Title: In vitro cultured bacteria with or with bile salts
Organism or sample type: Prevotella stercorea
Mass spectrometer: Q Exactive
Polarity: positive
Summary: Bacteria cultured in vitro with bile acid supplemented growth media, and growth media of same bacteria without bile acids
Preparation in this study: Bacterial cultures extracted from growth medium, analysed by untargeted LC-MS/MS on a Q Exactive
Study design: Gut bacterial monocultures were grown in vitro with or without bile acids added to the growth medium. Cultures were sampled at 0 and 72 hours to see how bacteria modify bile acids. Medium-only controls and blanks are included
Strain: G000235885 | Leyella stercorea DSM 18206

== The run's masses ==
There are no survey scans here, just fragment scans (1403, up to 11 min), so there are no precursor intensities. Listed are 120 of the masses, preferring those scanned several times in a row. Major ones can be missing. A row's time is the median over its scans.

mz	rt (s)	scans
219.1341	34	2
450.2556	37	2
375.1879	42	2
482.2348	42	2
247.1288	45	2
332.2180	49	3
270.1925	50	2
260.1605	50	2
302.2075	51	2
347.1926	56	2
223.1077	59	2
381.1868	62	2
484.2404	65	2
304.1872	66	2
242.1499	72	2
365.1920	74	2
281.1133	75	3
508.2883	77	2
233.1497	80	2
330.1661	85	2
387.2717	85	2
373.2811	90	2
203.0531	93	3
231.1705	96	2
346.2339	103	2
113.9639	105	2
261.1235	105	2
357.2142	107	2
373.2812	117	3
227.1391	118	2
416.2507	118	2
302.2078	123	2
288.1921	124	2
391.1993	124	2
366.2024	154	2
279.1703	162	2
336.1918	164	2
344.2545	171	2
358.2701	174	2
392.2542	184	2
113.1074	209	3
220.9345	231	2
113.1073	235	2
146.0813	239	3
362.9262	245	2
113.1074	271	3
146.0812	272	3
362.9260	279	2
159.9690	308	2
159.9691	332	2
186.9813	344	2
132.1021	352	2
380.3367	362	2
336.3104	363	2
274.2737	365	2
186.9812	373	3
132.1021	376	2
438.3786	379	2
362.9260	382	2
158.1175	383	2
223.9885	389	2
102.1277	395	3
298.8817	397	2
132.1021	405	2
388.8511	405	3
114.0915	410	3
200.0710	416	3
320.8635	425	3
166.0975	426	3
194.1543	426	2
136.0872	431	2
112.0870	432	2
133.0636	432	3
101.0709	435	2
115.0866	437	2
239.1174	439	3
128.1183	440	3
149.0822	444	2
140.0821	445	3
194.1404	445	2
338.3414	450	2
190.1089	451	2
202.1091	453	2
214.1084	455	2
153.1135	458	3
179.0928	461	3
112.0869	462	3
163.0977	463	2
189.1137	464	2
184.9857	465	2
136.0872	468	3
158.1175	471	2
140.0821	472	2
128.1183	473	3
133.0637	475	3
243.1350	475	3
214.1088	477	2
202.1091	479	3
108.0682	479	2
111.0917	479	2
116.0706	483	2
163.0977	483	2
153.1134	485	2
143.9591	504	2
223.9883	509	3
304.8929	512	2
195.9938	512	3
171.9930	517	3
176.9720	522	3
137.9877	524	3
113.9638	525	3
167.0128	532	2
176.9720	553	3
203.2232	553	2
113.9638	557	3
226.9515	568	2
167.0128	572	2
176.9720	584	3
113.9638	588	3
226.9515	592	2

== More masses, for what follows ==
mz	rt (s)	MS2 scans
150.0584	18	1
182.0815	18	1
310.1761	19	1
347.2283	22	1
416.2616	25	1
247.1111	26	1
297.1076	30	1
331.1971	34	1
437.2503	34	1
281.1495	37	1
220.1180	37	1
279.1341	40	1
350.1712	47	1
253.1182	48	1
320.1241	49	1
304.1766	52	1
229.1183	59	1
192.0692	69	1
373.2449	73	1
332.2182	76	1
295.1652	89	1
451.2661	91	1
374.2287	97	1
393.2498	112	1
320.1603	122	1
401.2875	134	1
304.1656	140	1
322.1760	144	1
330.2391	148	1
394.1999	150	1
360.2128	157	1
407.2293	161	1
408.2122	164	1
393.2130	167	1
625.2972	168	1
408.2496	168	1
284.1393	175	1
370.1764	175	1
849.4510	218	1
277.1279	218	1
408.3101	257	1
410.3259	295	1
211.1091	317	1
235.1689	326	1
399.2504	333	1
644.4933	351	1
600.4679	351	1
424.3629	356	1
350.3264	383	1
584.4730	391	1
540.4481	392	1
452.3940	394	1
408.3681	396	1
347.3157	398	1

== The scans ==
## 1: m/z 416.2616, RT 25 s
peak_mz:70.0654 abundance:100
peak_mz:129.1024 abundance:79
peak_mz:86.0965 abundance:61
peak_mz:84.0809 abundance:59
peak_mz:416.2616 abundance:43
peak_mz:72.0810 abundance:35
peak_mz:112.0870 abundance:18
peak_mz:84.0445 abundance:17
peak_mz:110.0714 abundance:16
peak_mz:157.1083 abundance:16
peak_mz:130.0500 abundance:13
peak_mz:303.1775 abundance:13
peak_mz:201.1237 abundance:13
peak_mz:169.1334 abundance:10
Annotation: Tentatively Ile-Gln-Arg, CCC(C)C(N)C(=O)NC(CCC(N)=O)C(=O)NC(CCCN=C(N)N)C(=O)O or a related isomer (C17H33N7O5, [M+H]+). (p = 0.51). Likely class: Polypeptides.
Fragment ions: 416.2616 C17H34N7O5+ (precursor); 303.1775 C11H23N6O4+; 201.1237 C9H17N2O3+; 169.1334 C9H17N2O+; 157.1083 C6H13N4O+; 130.0500 C5H8NO3+; 129.1024 C6H13N2O+; 112.0870 C5H10N3+; 110.0714 C5H8N3+; 86.0965 C5H12N+; 84.0809 C5H10N+; 84.0445 C4H6NO+; 72.0810 C4H10N+; 70.0654 C4H8N+

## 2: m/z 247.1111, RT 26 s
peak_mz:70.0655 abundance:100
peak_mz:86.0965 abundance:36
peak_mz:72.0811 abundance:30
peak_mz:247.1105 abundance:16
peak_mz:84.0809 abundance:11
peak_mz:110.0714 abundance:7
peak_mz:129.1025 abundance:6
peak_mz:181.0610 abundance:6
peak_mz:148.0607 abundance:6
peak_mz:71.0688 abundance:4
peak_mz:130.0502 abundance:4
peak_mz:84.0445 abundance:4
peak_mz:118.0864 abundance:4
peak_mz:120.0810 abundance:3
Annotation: Likely Prolyl-Methionine, CSCCC(NC(=O)C1CCCN1)C(=O)O or a close isomer (C10H18N2O3S, [M+H]+). (p = 0.74). Likely class: Carboxylic acids and derivatives.
Fragment ions: 247.1105 C10H19N2O3S+ (precursor); 130.0502 C5H8NO3+; 129.1025 C6H13N2O+; 118.0864 C5H12NO2+; 86.0965 C5H12N+; 84.0809 C5H10N+; 84.0445 C4H6NO+; 72.0811 C4H10N+; 70.0655 C4H8N+

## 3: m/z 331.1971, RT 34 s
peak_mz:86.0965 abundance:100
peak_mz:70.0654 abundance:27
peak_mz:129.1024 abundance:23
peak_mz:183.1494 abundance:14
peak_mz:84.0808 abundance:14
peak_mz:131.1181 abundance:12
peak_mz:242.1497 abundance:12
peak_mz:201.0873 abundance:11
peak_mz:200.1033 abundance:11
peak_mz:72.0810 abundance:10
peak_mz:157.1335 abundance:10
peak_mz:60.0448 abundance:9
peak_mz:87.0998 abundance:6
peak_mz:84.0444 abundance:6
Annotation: Tentatively Leu-Gln-Ala, CC(C)CC(N)C(=O)NC(CCC(N)=O)C(=O)NC(C)C(=O)O or a related isomer (C14H26N4O5, [M+H]+). (p = 0.51).
Fragment ions: 242.1497 C11H20N3O3+; 201.0873 C8H13N2O4+; 200.1033 C8H14N3O3+; 183.1494 C10H19N2O+; 157.1335 C8H17N2O+; 131.1181 C6H15N2O+; 129.1024 C6H13N2O+; 86.0965 C5H12N+; 84.0808 C5H10N+; 84.0444 C4H6NO+; 72.0810 C4H10N+; 70.0654 C4H8N+; 60.0448 C2H6NO+

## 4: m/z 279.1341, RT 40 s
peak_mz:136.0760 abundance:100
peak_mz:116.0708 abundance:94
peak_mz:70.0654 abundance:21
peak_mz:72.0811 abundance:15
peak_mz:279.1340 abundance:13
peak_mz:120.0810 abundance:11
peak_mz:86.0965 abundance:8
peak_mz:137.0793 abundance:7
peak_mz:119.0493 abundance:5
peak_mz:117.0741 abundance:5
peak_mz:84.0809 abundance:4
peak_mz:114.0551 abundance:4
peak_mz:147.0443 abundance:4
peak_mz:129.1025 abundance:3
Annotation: [M+H]+, C14H18N2O4, NC(Cc1ccc(O)cc1)C(=O)N1CCCC1C(=O)O, tyrosyl-proline [level 2]. Belongs to Carboxylic acids and derivatives.
Fragment ions: 279.1340 C14H19N2O4+ (precursor); 147.0443 C9H7O2+; 136.0760 C8H10NO+ tyrosine immonium; 120.0810 C8H10N+ phenylalanine immonium; 119.0493 C8H7O+; 116.0708 C5H10NO2+ (*N1CCCC1C(=O)O); 114.0551 C5H8NO2+ (*N1CCCC1C(=O)O); 86.0965 C5H12N+; 84.0809 C5H10N+; 72.0811 C4H10N+; 70.0654 C4H8N+ pyrrolinium (proline/pyrrolidine immonium)

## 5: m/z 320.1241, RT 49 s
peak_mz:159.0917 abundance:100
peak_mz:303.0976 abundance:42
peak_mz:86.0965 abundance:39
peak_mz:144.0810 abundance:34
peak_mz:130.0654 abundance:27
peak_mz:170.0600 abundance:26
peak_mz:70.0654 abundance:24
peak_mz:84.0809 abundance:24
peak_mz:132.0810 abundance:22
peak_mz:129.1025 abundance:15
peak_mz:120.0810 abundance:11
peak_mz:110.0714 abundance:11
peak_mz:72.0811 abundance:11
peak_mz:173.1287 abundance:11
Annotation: Likely Tryptophyl-Aspartate, NC(Cc1c[nH]c2ccccc12)C(=O)NC(CC(=O)O)C(=O)O or a close isomer (C15H17N3O5, [M+H]+). (p = 0.72). Likely class: Carboxylic acids and derivatives.
Fragment ions: 303.0976 C15H15N2O5+; 170.0600 C11H8NO+; 159.0917 C10H11N2+; 144.0810 C10H10N+; 132.0810 C9H10N+; 130.0654 C9H8N+; 129.1025 C6H13N2O+; 120.0810 C8H10N+; 110.0714 C5H8N3+; 86.0965 C5H12N+; 84.0809 C5H10N+; 72.0811 C4H10N+; 70.0654 C4H8N+

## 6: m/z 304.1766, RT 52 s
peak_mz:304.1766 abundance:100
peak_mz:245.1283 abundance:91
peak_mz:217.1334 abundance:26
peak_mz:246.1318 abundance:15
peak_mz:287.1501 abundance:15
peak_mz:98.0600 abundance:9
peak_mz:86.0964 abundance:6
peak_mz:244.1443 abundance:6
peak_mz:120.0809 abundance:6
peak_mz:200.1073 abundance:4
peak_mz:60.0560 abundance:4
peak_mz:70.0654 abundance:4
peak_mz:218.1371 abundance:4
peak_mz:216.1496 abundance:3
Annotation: Likely N=C(N)NCCCC1NC(=O)C(Cc2ccccc2)NC1=O or a close isomer (C15H21N5O2, [M+H]+). (p = 0.76). Likely class: Carboxylic acids and derivatives.
Fragment ions: 304.1766 C15H22N5O2+ (precursor); 287.1501 C15H19N4O2+; 245.1283 C14H17N2O2+; 244.1443 C14H18N3O+; 217.1334 C13H17N2O+; 200.1073 C13H14NO+; 120.0809 C8H10N+; 98.0600 C5H8NO+; 86.0964 C5H12N+; 70.0654 C4H8N+

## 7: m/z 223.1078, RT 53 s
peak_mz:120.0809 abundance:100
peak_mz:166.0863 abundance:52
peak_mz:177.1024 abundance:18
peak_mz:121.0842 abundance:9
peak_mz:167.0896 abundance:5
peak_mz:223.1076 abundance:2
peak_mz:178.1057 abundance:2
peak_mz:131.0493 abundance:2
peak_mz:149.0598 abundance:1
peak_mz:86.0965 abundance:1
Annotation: C11H14N2O3, seen as [M+H]+. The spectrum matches Glycyl-L-phenylalanine, NCC(=O)NC(Cc1ccccc1)C(=O)O (MSI level 2). (Carboxylic acids and derivatives).
Fragment ions: 223.1076 C11H15N2O3+ (precursor); 177.1024 C10H13N2O+; 166.0863 C9H12NO2+ (*NC(Cc1ccccc1)C(=O)O); 149.0598 C9H9O2+ (*C(Cc1ccccc1)C(=O)O); 131.0493 C9H7O+; 120.0809 C8H10N+ phenylalanine immonium

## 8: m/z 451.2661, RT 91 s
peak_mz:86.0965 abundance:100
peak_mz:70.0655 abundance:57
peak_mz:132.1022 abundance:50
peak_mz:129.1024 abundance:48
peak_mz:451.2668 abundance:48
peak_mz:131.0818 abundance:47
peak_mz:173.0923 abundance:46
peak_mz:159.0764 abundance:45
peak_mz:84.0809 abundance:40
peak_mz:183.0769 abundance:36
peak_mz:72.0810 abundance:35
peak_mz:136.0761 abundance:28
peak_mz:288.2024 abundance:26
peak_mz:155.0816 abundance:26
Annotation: Tentatively Ile-Arg-Tyr, CCC(C)C(N)C(=O)NC(CCCN=C(N)N)C(=O)NC(Cc1ccc(O)cc1)C(=O)O or a related isomer (C21H34N6O5, [M+H]+). (p = 0.51). Likely class: Polypeptides.
Fragment ions: 451.2668 C21H35N6O5+ (precursor); 288.2024 C12H26N5O3+; 183.0769 C8H11N2O3+; 173.0923 C7H13N2O3+; 159.0764 C6H11N2O3+; 155.0816 C7H11N2O2+; 136.0761 C8H10NO+; 132.1022 C6H14NO2+; 131.0818 C5H11N2O2+; 129.1024 C6H13N2O+; 86.0965 C5H12N+; 84.0809 C5H10N+; 72.0810 C4H10N+; 70.0655 C4H8N+

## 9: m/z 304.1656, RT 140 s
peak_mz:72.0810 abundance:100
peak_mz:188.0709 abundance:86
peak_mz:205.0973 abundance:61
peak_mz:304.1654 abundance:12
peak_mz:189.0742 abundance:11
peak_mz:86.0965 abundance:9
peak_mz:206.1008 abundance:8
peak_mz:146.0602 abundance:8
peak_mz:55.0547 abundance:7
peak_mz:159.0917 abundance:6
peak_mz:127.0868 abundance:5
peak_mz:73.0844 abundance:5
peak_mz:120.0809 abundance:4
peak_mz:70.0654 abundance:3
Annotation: Val-trp, C16H21N3O3, [M+H]+, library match (level 2). SMILES CC(C)C(N)C(=O)NC(Cc1c[nH]c2ccccc12)C(=O)O. Compound class: Carboxylic acids and derivatives.
Fragment ions: 304.1654 C16H22N3O3+ (precursor); 205.0973 C11H13N2O2+ (*NC(Cc1c[nH]c2ccccc12)C(=O)O); 188.0709 C11H10NO2+ (*C(Cc1c[nH]c2ccccc12)C(=O)O); 159.0917 C10H11N2+ tryptophan immonium; 146.0602 C9H8NO+; 127.0868 C6H11N2O+; 120.0809 C8H10N+; 86.0965 C5H12N+; 72.0810 C4H10N+ valine immonium; 70.0654 C4H8N+; 55.0547 C4H7+

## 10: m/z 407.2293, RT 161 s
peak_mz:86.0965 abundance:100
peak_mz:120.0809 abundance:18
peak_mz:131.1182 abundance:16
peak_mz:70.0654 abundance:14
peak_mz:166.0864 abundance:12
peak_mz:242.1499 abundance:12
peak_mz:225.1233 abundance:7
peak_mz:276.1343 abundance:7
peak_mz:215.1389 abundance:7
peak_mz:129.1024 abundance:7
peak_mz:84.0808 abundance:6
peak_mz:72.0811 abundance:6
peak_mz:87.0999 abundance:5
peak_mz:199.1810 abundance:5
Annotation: Tentatively Leu-Gln-Phe, CC(C)CC(N)C(=O)NC(CCC(N)=O)C(=O)NC(Cc1ccccc1)C(=O)O or a related isomer (C20H30N4O5, [M+H]+). (p = 0.52). Likely class: Polypeptides.
Fragment ions: 276.1343 C14H18N3O3+; 242.1499 C11H20N3O3+; 225.1233 C11H17N2O3+; 215.1389 C10H19N2O3+; 199.1810 C11H23N2O+; 166.0864 C9H12NO2+; 131.1182 C6H15N2O+; 129.1024 C6H13N2O+; 120.0809 C8H10N+; 86.0965 C5H12N+; 84.0808 C5H10N+; 72.0811 C4H10N+; 70.0654 C4H8N+

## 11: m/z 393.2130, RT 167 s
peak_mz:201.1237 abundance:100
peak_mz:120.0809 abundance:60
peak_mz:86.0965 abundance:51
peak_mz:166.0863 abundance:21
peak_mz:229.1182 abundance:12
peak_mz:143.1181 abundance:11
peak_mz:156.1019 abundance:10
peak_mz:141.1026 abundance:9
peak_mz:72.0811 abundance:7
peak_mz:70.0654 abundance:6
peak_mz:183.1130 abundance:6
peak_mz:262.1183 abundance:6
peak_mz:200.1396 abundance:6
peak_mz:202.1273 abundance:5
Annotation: Tentatively Asn-Ile-Phe, CCC(C)C(NC(=O)C(N)CC(N)=O)C(=O)NC(Cc1ccccc1)C(=O)O or a related isomer (C19H28N4O5, [M+H]+). (p = 0.51). Likely class: Polypeptides.
Fragment ions: 262.1183 C13H16N3O3+; 229.1182 C10H17N2O4+; 201.1237 C9H17N2O3+; 200.1396 C9H18N3O2+; 183.1130 C9H15N2O2+; 166.0863 C9H12NO2+; 156.1019 C8H14NO2+; 143.1181 C7H15N2O+; 141.1026 C7H13N2O+; 120.0809 C8H10N+; 86.0965 C5H12N+; 72.0811 C4H10N+; 70.0654 C4H8N+

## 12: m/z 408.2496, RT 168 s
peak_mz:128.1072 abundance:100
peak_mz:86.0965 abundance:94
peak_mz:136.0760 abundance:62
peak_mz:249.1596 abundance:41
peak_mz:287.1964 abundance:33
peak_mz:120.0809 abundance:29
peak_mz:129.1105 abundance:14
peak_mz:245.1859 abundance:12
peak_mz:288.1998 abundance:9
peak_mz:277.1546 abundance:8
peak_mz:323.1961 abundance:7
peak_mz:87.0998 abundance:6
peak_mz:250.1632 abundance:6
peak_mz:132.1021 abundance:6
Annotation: Tentatively Tyr-Leu-Ile, CCC(C)C(NC(=O)C(CC(C)C)NC(=O)C(N)Cc1ccc(O)cc1)C(=O)O or a related isomer (C21H33N3O5, [M+H]+). (p = 0.51).
Fragment ions: 323.1961 C17H27N2O4+; 287.1964 C14H27N2O4+; 277.1546 C15H21N2O3+; 249.1596 C14H21N2O2+; 245.1859 C12H25N2O3+; 136.0760 C8H10NO+; 132.1021 C6H14NO2+; 128.1072 C7H14NO+; 120.0809 C8H10N+; 86.0965 C5H12N+

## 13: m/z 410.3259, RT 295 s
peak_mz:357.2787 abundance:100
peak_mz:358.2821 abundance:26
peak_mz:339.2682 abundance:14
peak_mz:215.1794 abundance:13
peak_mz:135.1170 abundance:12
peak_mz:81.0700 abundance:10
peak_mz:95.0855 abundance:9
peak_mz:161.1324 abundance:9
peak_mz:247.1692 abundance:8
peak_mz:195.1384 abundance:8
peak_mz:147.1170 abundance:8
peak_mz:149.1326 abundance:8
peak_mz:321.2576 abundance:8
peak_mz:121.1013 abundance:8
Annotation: Neutral formula C24H40O4 ([M+NH4]+); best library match Deoxycholic acid, SMILES CC(CCC(=O)O)C1CCC2C3CCC4CC(O)CCC4(C)C3CC(O)C12C. Ambiguous: ChenoDeoxyCholic acid (CC(CCC(=O)O)C1CCC2C3C(O)CC4CC(O)CCC4(C)C3CCC12C) fits too. (Lipids and lipid-like molecules > Steroids and steroid derivatives).
Fragment ions: 357.2787 C24H37O2+; 339.2682 C24H35O+; 321.2576 C24H33+; 215.1794 C16H23+; 195.1384 C12H19O2+; 161.1324 C12H17+; 149.1326 C11H17+; 147.1170 C11H15+; 135.1170 C10H15+; 121.1013 C9H13+; 95.0855 C7H11+; 81.0700 C6H9+

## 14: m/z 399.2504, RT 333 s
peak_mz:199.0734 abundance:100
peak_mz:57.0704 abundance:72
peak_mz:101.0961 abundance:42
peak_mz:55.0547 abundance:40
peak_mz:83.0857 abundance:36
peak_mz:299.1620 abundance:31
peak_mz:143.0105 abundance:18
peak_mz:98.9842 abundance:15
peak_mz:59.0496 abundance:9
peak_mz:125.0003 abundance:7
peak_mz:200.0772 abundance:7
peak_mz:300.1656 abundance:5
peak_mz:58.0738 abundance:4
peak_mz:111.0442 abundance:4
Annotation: C18H39O7P, seen as [M+H]+; assigned to Tri(butoxyethyl)phosphate, CCCCOCCOP(=O)(OCCOCCCC)OCCOCCCC. (p = 0.96). Likely class: Organic phosphoric acids and derivatives.
Fragment ions: 299.1620 C12H28O6P+ (*OP(=O)(OCCOCCCC)OCCOCCCC); 199.0734 C6H16O5P+; 143.0105 C2H8O5P+; 125.0003 C2H6O4P+; 101.0961 C6H13O+ (*CCOCCCC); 98.9842 H4O4P+; 83.0857 C6H11+; 59.0496 C3H7O+; 57.0704 C4H9+ (*CCCC); 55.0547 C4H7+
Chance of each structure for C18H39O7P [M+H]+: Tri(butoxyethyl)phosphate, CCCCOCCOP(=O)(OCCOCCCC)OCCOCCCC, p=0.96; not listed, p=0.04

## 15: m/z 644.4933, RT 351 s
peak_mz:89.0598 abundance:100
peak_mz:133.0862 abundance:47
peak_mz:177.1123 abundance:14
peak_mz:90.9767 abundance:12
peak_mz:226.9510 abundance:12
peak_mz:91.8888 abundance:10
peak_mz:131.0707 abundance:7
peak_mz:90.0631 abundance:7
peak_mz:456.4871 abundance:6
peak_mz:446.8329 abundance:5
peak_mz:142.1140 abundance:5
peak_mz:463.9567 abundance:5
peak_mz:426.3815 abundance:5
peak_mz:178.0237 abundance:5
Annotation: Tentatively CCCCCCCCCCCCOCCOCCOCCOCCOCCOCCOCCOCCOCCOCCO or a related isomer (C32H66O11, [M+NH4]+). (p = 0.64). Likely class: Organooxygen compounds.
Fragment ions: 177.1123 C8H17O4+; 133.0862 C6H13O3+; 131.0707 C6H11O3+; 89.0598 C4H9O2+

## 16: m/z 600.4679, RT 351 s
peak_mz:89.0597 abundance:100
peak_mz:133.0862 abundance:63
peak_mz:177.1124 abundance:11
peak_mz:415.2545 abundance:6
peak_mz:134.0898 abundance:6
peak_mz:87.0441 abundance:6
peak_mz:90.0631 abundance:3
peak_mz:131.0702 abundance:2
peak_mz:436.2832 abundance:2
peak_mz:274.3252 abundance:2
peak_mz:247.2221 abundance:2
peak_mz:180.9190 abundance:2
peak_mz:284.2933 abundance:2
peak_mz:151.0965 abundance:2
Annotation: Likely Polidocanol, CCCCCCCCCCCCOCCOCCOCCOCCOCCOCCOCCOCCOCCO or a close isomer (C30H62O10, [M+NH4]+). (p = 0.85). Likely class: Organooxygen compounds.
Fragment ions: 415.2545 C18H39O10+; 177.1124 C8H17O4+; 133.0862 C6H13O3+; 89.0597 C4H9O2+; 87.0441 C4H7O2+

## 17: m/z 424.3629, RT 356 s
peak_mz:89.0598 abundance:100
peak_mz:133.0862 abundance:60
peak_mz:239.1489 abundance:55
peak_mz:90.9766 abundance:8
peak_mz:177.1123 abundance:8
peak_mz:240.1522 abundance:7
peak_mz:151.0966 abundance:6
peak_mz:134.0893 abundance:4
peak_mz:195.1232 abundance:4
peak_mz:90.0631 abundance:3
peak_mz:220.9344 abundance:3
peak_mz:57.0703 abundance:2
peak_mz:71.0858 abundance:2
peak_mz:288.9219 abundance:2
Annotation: Likely Laureth-5, CCCCCCCCCCCCOCCOCCOCCOCCOCCO or a close isomer (C22H46O6, [M+NH4]+). (p = 0.78). Likely class: Organooxygen compounds.
Fragment ions: 239.1489 C10H23O6+; 151.0966 C6H15O4+
Chance of each structure for C22H46O6 [M+NH4]+: Laureth-5, CCCCCCCCCCCCOCCOCCOCCOCCOCCO, p=0.49; CCCCCCCCCCC(C)OCCOCCOCCOCCOCCO, p=0.17; CCCCCCCCCC(CC)OCCOCCOCCOCCOCCO, p=0.09; CCCCCCCC(CCCC)OCCOCCOCCOCCOCCO, p=0.04; not listed, p=0.21

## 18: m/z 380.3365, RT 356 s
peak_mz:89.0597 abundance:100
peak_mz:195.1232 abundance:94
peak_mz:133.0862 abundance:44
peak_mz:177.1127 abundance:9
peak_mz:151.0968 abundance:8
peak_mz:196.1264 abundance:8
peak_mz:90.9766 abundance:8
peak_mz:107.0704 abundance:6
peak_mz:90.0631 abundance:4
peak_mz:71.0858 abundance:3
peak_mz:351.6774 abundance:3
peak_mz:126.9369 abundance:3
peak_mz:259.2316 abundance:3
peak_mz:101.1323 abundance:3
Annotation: Tentatively 3,6,9,12-Tetraoxatetracosan-1-ol, CCCCCCCCCCCCOCCOCCOCCOCCO or a related isomer (C20H42O5, [M+NH4]+). (p = 0.69). Likely class: Organooxygen compounds.
Fragment ions: 195.1232 C8H19O5+; 151.0968 C6H15O4+; 107.0704 C4H11O3+

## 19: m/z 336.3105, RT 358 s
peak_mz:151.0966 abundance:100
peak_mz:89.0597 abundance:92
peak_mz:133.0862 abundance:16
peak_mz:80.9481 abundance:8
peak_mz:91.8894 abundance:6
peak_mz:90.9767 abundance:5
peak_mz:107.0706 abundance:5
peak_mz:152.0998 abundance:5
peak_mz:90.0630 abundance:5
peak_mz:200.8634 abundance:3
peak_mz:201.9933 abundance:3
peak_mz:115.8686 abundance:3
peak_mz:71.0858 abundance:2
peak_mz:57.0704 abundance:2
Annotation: Likely Triethylene Glycol Monododecyl Ether, CCCCCCCCCCCCOCCOCCOCCO or a close isomer (C18H38O4, [M+NH4]+). (p = 0.78). Likely class: Organooxygen compounds.
Fragment ions: 151.0966 C6H15O4+; 107.0706 C4H11O3+

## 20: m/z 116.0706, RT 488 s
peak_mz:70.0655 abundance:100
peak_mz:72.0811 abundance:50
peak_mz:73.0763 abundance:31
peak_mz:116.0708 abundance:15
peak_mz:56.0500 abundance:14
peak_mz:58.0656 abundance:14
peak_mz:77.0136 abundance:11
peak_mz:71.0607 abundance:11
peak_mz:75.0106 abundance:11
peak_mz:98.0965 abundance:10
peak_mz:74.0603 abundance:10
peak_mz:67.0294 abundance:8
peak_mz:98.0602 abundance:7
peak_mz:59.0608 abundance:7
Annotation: Likely Proline, O=C(O)C1CCCN1 (C5H9NO2, [M+H]+). (p = 0.70).
Fragment ions: 116.0708 C5H10NO2+ (precursor); 98.0602 C5H8NO+; 74.0603 C3H8NO+; 72.0811 C4H10N+; 70.0655 C4H8N+ pyrrolinium (proline/pyrrolidine immonium); 58.0656 C3H8N+; 56.0500 C3H6N+
Chance of each structure for C5H9NO2 [M+H]+: Proline, O=C(O)C1CCCN1, p=0.70; 2-(prop-1-enylamino)acetic acid, CC=CNCC(=O)O, p=0.05; not listed, p=0.25

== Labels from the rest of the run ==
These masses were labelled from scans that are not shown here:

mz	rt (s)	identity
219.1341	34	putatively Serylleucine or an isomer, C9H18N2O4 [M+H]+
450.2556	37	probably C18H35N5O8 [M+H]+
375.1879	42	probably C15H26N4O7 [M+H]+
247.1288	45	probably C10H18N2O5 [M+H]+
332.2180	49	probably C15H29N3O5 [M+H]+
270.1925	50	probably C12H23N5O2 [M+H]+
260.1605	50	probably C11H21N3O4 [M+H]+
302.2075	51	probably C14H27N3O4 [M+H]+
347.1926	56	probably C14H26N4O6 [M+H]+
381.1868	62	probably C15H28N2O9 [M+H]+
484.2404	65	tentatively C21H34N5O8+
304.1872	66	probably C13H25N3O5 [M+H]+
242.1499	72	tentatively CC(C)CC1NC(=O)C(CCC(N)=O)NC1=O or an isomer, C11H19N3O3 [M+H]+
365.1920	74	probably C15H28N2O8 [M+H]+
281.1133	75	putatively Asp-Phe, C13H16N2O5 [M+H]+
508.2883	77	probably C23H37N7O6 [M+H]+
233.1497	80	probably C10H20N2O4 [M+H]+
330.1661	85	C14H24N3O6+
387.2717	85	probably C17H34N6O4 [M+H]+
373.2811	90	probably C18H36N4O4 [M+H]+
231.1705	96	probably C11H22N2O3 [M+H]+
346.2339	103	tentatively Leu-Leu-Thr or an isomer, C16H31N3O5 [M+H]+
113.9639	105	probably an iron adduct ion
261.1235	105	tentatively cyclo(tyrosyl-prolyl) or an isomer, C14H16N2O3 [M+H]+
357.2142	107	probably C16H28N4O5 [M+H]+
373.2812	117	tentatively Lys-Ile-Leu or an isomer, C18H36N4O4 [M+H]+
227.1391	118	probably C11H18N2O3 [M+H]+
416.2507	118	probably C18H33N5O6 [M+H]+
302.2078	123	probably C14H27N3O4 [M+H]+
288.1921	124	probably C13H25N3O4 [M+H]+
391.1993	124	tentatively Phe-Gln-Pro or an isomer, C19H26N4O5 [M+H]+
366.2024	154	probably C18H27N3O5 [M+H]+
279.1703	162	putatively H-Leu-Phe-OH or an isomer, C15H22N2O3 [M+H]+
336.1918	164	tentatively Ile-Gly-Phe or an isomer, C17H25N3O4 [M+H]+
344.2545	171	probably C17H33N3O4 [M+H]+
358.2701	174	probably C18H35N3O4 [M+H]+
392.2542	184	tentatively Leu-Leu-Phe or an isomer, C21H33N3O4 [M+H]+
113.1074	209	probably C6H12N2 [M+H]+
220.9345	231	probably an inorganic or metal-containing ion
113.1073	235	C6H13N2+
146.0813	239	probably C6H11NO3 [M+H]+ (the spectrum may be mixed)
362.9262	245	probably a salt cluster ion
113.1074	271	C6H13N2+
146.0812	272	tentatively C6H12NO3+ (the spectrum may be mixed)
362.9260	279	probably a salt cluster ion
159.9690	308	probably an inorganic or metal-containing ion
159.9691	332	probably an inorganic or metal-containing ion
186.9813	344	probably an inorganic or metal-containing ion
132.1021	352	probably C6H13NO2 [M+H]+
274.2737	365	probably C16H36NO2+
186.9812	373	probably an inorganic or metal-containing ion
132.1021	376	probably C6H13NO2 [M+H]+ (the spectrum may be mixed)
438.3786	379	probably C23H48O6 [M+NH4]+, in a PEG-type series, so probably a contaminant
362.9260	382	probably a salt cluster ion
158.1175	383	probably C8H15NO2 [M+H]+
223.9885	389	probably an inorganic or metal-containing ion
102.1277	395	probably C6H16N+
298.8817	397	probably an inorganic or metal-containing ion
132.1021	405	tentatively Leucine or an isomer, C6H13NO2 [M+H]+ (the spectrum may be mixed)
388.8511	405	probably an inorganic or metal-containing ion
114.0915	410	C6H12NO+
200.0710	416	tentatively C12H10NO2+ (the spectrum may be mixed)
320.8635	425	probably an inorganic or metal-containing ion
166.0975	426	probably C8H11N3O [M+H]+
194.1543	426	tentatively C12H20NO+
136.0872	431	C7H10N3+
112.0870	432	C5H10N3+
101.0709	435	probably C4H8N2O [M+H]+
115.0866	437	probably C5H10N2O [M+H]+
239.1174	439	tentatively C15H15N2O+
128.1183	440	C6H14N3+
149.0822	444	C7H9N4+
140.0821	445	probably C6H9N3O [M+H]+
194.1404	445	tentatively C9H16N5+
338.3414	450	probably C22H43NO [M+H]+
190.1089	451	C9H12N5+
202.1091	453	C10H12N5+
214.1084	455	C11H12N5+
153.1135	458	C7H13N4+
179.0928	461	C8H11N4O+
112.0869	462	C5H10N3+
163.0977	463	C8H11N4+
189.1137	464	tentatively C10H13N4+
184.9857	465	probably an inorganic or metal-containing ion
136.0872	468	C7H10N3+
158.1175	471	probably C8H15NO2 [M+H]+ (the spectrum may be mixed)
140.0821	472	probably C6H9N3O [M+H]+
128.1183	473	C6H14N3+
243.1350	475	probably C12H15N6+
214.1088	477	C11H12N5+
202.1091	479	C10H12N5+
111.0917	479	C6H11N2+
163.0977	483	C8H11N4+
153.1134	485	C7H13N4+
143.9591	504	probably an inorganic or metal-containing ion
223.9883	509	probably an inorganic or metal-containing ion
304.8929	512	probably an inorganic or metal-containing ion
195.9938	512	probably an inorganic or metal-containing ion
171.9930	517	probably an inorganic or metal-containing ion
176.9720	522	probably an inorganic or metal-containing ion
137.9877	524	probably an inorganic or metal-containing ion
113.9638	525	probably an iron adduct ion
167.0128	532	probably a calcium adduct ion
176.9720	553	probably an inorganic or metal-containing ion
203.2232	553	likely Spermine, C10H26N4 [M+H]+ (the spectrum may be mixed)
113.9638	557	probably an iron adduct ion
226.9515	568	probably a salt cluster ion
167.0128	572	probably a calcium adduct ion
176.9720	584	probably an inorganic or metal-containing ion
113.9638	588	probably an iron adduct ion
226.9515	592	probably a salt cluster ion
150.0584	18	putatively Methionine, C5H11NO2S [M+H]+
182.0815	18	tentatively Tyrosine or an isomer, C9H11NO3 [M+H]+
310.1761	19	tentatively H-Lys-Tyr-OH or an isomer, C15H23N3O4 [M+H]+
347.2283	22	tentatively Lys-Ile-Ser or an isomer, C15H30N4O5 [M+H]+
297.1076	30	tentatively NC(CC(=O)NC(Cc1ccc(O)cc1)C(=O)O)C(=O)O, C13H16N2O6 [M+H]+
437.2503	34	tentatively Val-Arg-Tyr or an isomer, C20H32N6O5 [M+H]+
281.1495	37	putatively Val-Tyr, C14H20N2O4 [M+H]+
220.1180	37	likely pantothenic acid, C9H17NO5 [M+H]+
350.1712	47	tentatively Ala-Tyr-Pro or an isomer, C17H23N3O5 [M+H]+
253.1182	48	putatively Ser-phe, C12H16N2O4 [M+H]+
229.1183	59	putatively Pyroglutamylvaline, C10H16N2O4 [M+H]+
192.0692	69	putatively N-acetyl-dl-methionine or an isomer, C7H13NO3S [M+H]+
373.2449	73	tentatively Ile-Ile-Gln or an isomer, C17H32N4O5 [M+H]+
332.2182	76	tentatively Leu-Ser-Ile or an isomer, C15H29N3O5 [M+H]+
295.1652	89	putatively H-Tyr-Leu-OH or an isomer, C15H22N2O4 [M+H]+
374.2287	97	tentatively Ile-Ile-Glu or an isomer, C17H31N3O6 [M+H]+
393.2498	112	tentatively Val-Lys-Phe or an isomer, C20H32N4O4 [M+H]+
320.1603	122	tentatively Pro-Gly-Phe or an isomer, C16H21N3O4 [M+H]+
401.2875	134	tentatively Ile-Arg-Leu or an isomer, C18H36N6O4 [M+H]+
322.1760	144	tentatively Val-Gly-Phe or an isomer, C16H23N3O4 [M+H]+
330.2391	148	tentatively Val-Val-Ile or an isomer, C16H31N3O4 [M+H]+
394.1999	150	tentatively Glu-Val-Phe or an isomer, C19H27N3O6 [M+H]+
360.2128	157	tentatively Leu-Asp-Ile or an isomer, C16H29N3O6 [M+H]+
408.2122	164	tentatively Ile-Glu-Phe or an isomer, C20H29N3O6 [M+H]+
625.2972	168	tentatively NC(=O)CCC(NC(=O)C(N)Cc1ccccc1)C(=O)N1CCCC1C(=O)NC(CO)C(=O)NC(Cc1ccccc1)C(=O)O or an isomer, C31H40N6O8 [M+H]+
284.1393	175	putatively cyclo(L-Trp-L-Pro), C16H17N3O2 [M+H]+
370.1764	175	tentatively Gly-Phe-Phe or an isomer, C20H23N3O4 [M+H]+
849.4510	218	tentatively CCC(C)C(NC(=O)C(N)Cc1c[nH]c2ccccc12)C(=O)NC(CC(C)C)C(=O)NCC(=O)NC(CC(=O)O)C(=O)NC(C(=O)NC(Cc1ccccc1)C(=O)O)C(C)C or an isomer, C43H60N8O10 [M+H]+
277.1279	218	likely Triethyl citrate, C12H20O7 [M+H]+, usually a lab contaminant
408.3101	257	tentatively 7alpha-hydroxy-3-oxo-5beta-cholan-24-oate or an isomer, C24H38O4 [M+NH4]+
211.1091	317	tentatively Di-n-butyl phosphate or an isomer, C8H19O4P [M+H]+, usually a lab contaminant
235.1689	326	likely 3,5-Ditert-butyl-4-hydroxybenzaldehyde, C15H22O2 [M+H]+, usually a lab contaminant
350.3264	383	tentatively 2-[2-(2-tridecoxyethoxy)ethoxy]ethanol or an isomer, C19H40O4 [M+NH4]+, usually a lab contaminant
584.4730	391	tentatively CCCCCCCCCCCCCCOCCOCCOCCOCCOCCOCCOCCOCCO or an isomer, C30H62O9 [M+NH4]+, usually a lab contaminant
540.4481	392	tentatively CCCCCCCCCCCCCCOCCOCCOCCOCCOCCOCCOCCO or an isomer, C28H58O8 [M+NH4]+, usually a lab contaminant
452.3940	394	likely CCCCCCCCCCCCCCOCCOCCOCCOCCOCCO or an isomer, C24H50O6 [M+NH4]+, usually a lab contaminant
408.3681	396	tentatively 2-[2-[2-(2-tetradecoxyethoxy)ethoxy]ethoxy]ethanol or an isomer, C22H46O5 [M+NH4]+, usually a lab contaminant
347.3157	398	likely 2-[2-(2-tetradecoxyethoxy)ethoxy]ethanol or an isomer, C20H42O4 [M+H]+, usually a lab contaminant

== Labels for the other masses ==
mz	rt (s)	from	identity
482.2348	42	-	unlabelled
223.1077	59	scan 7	putatively Glycyl-L-phenylalanine, C11H14N2O3 [M+H]+
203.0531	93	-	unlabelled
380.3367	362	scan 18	tentatively 3,6,9,12-Tetraoxatetracosan-1-ol or an isomer, C20H42O5 [M+NH4]+, usually a lab contaminant
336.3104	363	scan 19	likely Triethylene Glycol Monododecyl Ether or an isomer, C18H38O4 [M+NH4]+, usually a lab contaminant
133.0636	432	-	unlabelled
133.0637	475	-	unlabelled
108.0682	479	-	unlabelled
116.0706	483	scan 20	likely Proline, C5H9NO2 [M+H]+
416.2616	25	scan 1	tentatively Ile-Gln-Arg or an isomer, C17H33N7O5 [M+H]+
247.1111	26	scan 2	likely Prolyl-Methionine or an isomer, C10H18N2O3S [M+H]+
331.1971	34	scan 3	tentatively Leu-Gln-Ala or an isomer, C14H26N4O5 [M+H]+
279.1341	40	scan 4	putatively tyrosyl-proline, C14H18N2O4 [M+H]+
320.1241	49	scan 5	likely Tryptophyl-Aspartate or an isomer, C15H17N3O5 [M+H]+
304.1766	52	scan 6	likely N=C(N)NCCCC1NC(=O)C(Cc2ccccc2)NC1=O or an isomer, C15H21N5O2 [M+H]+
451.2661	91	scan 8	tentatively Ile-Arg-Tyr or an isomer, C21H34N6O5 [M+H]+
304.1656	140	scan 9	putatively Val-trp, C16H21N3O3 [M+H]+
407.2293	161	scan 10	tentatively Leu-Gln-Phe or an isomer, C20H30N4O5 [M+H]+
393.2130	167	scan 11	tentatively Asn-Ile-Phe or an isomer, C19H28N4O5 [M+H]+
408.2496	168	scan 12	tentatively Tyr-Leu-Ile or an isomer, C21H33N3O5 [M+H]+
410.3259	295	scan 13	putatively Deoxycholic acid or an isomer, C24H40O4 [M+NH4]+
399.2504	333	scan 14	Tri(butoxyethyl)phosphate, C18H39O7P [M+H]+, usually a lab contaminant
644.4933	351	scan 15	tentatively CCCCCCCCCCCCOCCOCCOCCOCCOCCOCCOCCOCCOCCOCCO or an isomer, C32H66O11 [M+NH4]+, usually a lab contaminant
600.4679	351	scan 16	likely Polidocanol or an isomer, C30H62O10 [M+NH4]+, usually a lab contaminant
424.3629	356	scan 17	likely Laureth-5 or an isomer, C22H46O6 [M+NH4]+, usually a lab contaminant

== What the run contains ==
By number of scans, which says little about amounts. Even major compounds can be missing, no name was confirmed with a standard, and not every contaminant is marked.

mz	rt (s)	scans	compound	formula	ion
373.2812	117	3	tentatively Lys-Ile-Leu or an isomer	C18H36N4O4	[M+H]+
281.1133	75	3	putatively Asp-Phe	C13H16N2O5	[M+H]+
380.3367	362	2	tentatively 3,6,9,12-Tetraoxatetracosan-1-ol or an isomer, usually a lab contaminant	C20H42O5	[M+NH4]+
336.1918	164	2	tentatively Ile-Gly-Phe or an isomer	C17H25N3O4	[M+H]+
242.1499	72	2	tentatively CC(C)CC1NC(=O)C(CCC(N)=O)NC1=O or an isomer	C11H19N3O3	[M+H]+
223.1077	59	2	putatively Glycyl-L-phenylalanine	C11H14N2O3	[M+H]+
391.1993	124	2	tentatively Phe-Gln-Pro or an isomer	C19H26N4O5	[M+H]+
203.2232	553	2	likely Spermine (the spectrum may be mixed)	C10H26N4	[M+H]+
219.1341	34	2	putatively Serylleucine or an isomer	C9H18N2O4	[M+H]+
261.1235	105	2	tentatively cyclo(tyrosyl-prolyl) or an isomer	C14H16N2O3	[M+H]+
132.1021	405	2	tentatively Leucine or an isomer (the spectrum may be mixed)	C6H13NO2	[M+H]+
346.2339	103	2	tentatively Leu-Leu-Thr or an isomer	C16H31N3O5	[M+H]+
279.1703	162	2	putatively H-Leu-Phe-OH or an isomer	C15H22N2O3	[M+H]+
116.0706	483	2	likely Proline	C5H9NO2	[M+H]+
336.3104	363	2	likely Triethylene Glycol Monododecyl Ether or an isomer, usually a lab contaminant	C18H38O4	[M+NH4]+
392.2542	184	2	tentatively Leu-Leu-Phe or an isomer	C21H33N3O4	[M+H]+
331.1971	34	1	tentatively Leu-Gln-Ala or an isomer	C14H26N4O5	[M+H]+
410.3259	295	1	putatively Deoxycholic acid or an isomer	C24H40O4	[M+NH4]+
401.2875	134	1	tentatively Ile-Arg-Leu or an isomer	C18H36N6O4	[M+H]+
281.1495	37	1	putatively Val-Tyr	C14H20N2O4	[M+H]+
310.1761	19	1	tentatively H-Lys-Tyr-OH or an isomer	C15H23N3O4	[M+H]+
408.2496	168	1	tentatively Tyr-Leu-Ile or an isomer	C21H33N3O5	[M+H]+
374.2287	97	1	tentatively Ile-Ile-Glu or an isomer	C17H31N3O6	[M+H]+
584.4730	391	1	tentatively CCCCCCCCCCCCCCOCCOCCOCCOCCOCCOCCOCCOCCO or an isomer, usually a lab contaminant	C30H62O9	[M+NH4]+
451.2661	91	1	tentatively Ile-Arg-Tyr or an isomer	C21H34N6O5	[M+H]+
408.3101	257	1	tentatively 7alpha-hydroxy-3-oxo-5beta-cholan-24-oate or an isomer	C24H38O4	[M+NH4]+
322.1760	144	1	tentatively Val-Gly-Phe or an isomer	C16H23N3O4	[M+H]+
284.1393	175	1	putatively cyclo(L-Trp-L-Pro)	C16H17N3O2	[M+H]+
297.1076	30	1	tentatively NC(CC(=O)NC(Cc1ccc(O)cc1)C(=O)O)C(=O)O	C13H16N2O6	[M+H]+
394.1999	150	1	tentatively Glu-Val-Phe or an isomer	C19H27N3O6	[M+H]+
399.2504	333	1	Tri(butoxyethyl)phosphate, usually a lab contaminant	C18H39O7P	[M+H]+
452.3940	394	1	likely CCCCCCCCCCCCCCOCCOCCOCCOCCOCCO or an isomer, usually a lab contaminant	C24H50O6	[M+NH4]+
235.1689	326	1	likely 3,5-Ditert-butyl-4-hydroxybenzaldehyde, usually a lab contaminant	C15H22O2	[M+H]+
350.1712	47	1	tentatively Ala-Tyr-Pro or an isomer	C17H23N3O5	[M+H]+
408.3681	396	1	tentatively 2-[2-[2-(2-tetradecoxyethoxy)ethoxy]ethoxy]ethanol or an isomer, usually a lab contaminant	C22H46O5	[M+NH4]+
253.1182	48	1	putatively Ser-phe	C12H16N2O4	[M+H]+
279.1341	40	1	putatively tyrosyl-proline	C14H18N2O4	[M+H]+
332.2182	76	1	tentatively Leu-Ser-Ile or an isomer	C15H29N3O5	[M+H]+
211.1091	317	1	tentatively Di-n-butyl phosphate or an isomer, usually a lab contaminant	C8H19O4P	[M+H]+
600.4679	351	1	likely Polidocanol or an isomer, usually a lab contaminant	C30H62O10	[M+NH4]+
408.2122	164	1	tentatively Ile-Glu-Phe or an isomer	C20H29N3O6	[M+H]+
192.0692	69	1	putatively N-acetyl-dl-methionine or an isomer	C7H13NO3S	[M+H]+
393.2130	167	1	tentatively Asn-Ile-Phe or an isomer	C19H28N4O5	[M+H]+
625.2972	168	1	tentatively NC(=O)CCC(NC(=O)C(N)Cc1ccccc1)C(=O)N1CCCC1C(=O)NC(CO)C(=O)NC(Cc1ccccc1)C(=O)O or an isomer	C31H40N6O8	[M+H]+
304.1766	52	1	likely N=C(N)NCCCC1NC(=O)C(Cc2ccccc2)NC1=O or an isomer	C15H21N5O2	[M+H]+
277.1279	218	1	likely Triethyl citrate, usually a lab contaminant	C12H20O7	[M+H]+
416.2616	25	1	tentatively Ile-Gln-Arg or an isomer	C17H33N7O5	[M+H]+
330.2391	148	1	tentatively Val-Val-Ile or an isomer	C16H31N3O4	[M+H]+
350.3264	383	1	tentatively 2-[2-(2-tridecoxyethoxy)ethoxy]ethanol or an isomer, usually a lab contaminant	C19H40O4	[M+NH4]+
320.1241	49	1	likely Tryptophyl-Aspartate or an isomer	C15H17N3O5	[M+H]+
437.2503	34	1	tentatively Val-Arg-Tyr or an isomer	C20H32N6O5	[M+H]+
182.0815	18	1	tentatively Tyrosine or an isomer	C9H11NO3	[M+H]+
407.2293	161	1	tentatively Leu-Gln-Phe or an isomer	C20H30N4O5	[M+H]+
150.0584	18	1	putatively Methionine	C5H11NO2S	[M+H]+
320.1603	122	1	tentatively Pro-Gly-Phe or an isomer	C16H21N3O4	[M+H]+
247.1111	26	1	likely Prolyl-Methionine or an isomer	C10H18N2O3S	[M+H]+
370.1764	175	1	tentatively Gly-Phe-Phe or an isomer	C20H23N3O4	[M+H]+
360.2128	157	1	tentatively Leu-Asp-Ile or an isomer	C16H29N3O6	[M+H]+
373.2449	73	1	tentatively Ile-Ile-Gln or an isomer	C17H32N4O5	[M+H]+
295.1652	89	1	putatively H-Tyr-Leu-OH or an isomer	C15H22N2O4	[M+H]+
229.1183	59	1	putatively Pyroglutamylvaline	C10H16N2O4	[M+H]+
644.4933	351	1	tentatively CCCCCCCCCCCCOCCOCCOCCOCCOCCOCCOCCOCCOCCOCCO or an isomer, usually a lab contaminant	C32H66O11	[M+NH4]+
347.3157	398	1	likely 2-[2-(2-tetradecoxyethoxy)ethoxy]ethanol or an isomer, usually a lab contaminant	C20H42O4	[M+H]+
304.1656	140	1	putatively Val-trp	C16H21N3O3	[M+H]+
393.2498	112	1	tentatively Val-Lys-Phe or an isomer	C20H32N4O4	[M+H]+
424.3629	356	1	likely Laureth-5 or an isomer, usually a lab contaminant	C22H46O6	[M+NH4]+
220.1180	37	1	likely pantothenic acid	C9H17NO5	[M+H]+
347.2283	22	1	tentatively Lys-Ile-Ser or an isomer	C15H30N4O5	[M+H]+
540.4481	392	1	tentatively CCCCCCCCCCCCCCOCCOCCOCCOCCOCCOCCOCCO or an isomer, usually a lab contaminant	C28H58O8	[M+NH4]+
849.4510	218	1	tentatively CCC(C)C(NC(=O)C(N)Cc1c[nH]c2ccccc12)C(=O)NC(CC(C)C)C(=O)NCC(=O)NC(CC(=O)O)C(=O)NC(C(=O)NC(Cc1ccccc1)C(=O)O)C(C)C or an isomer	C43H60N8O10	[M+H]+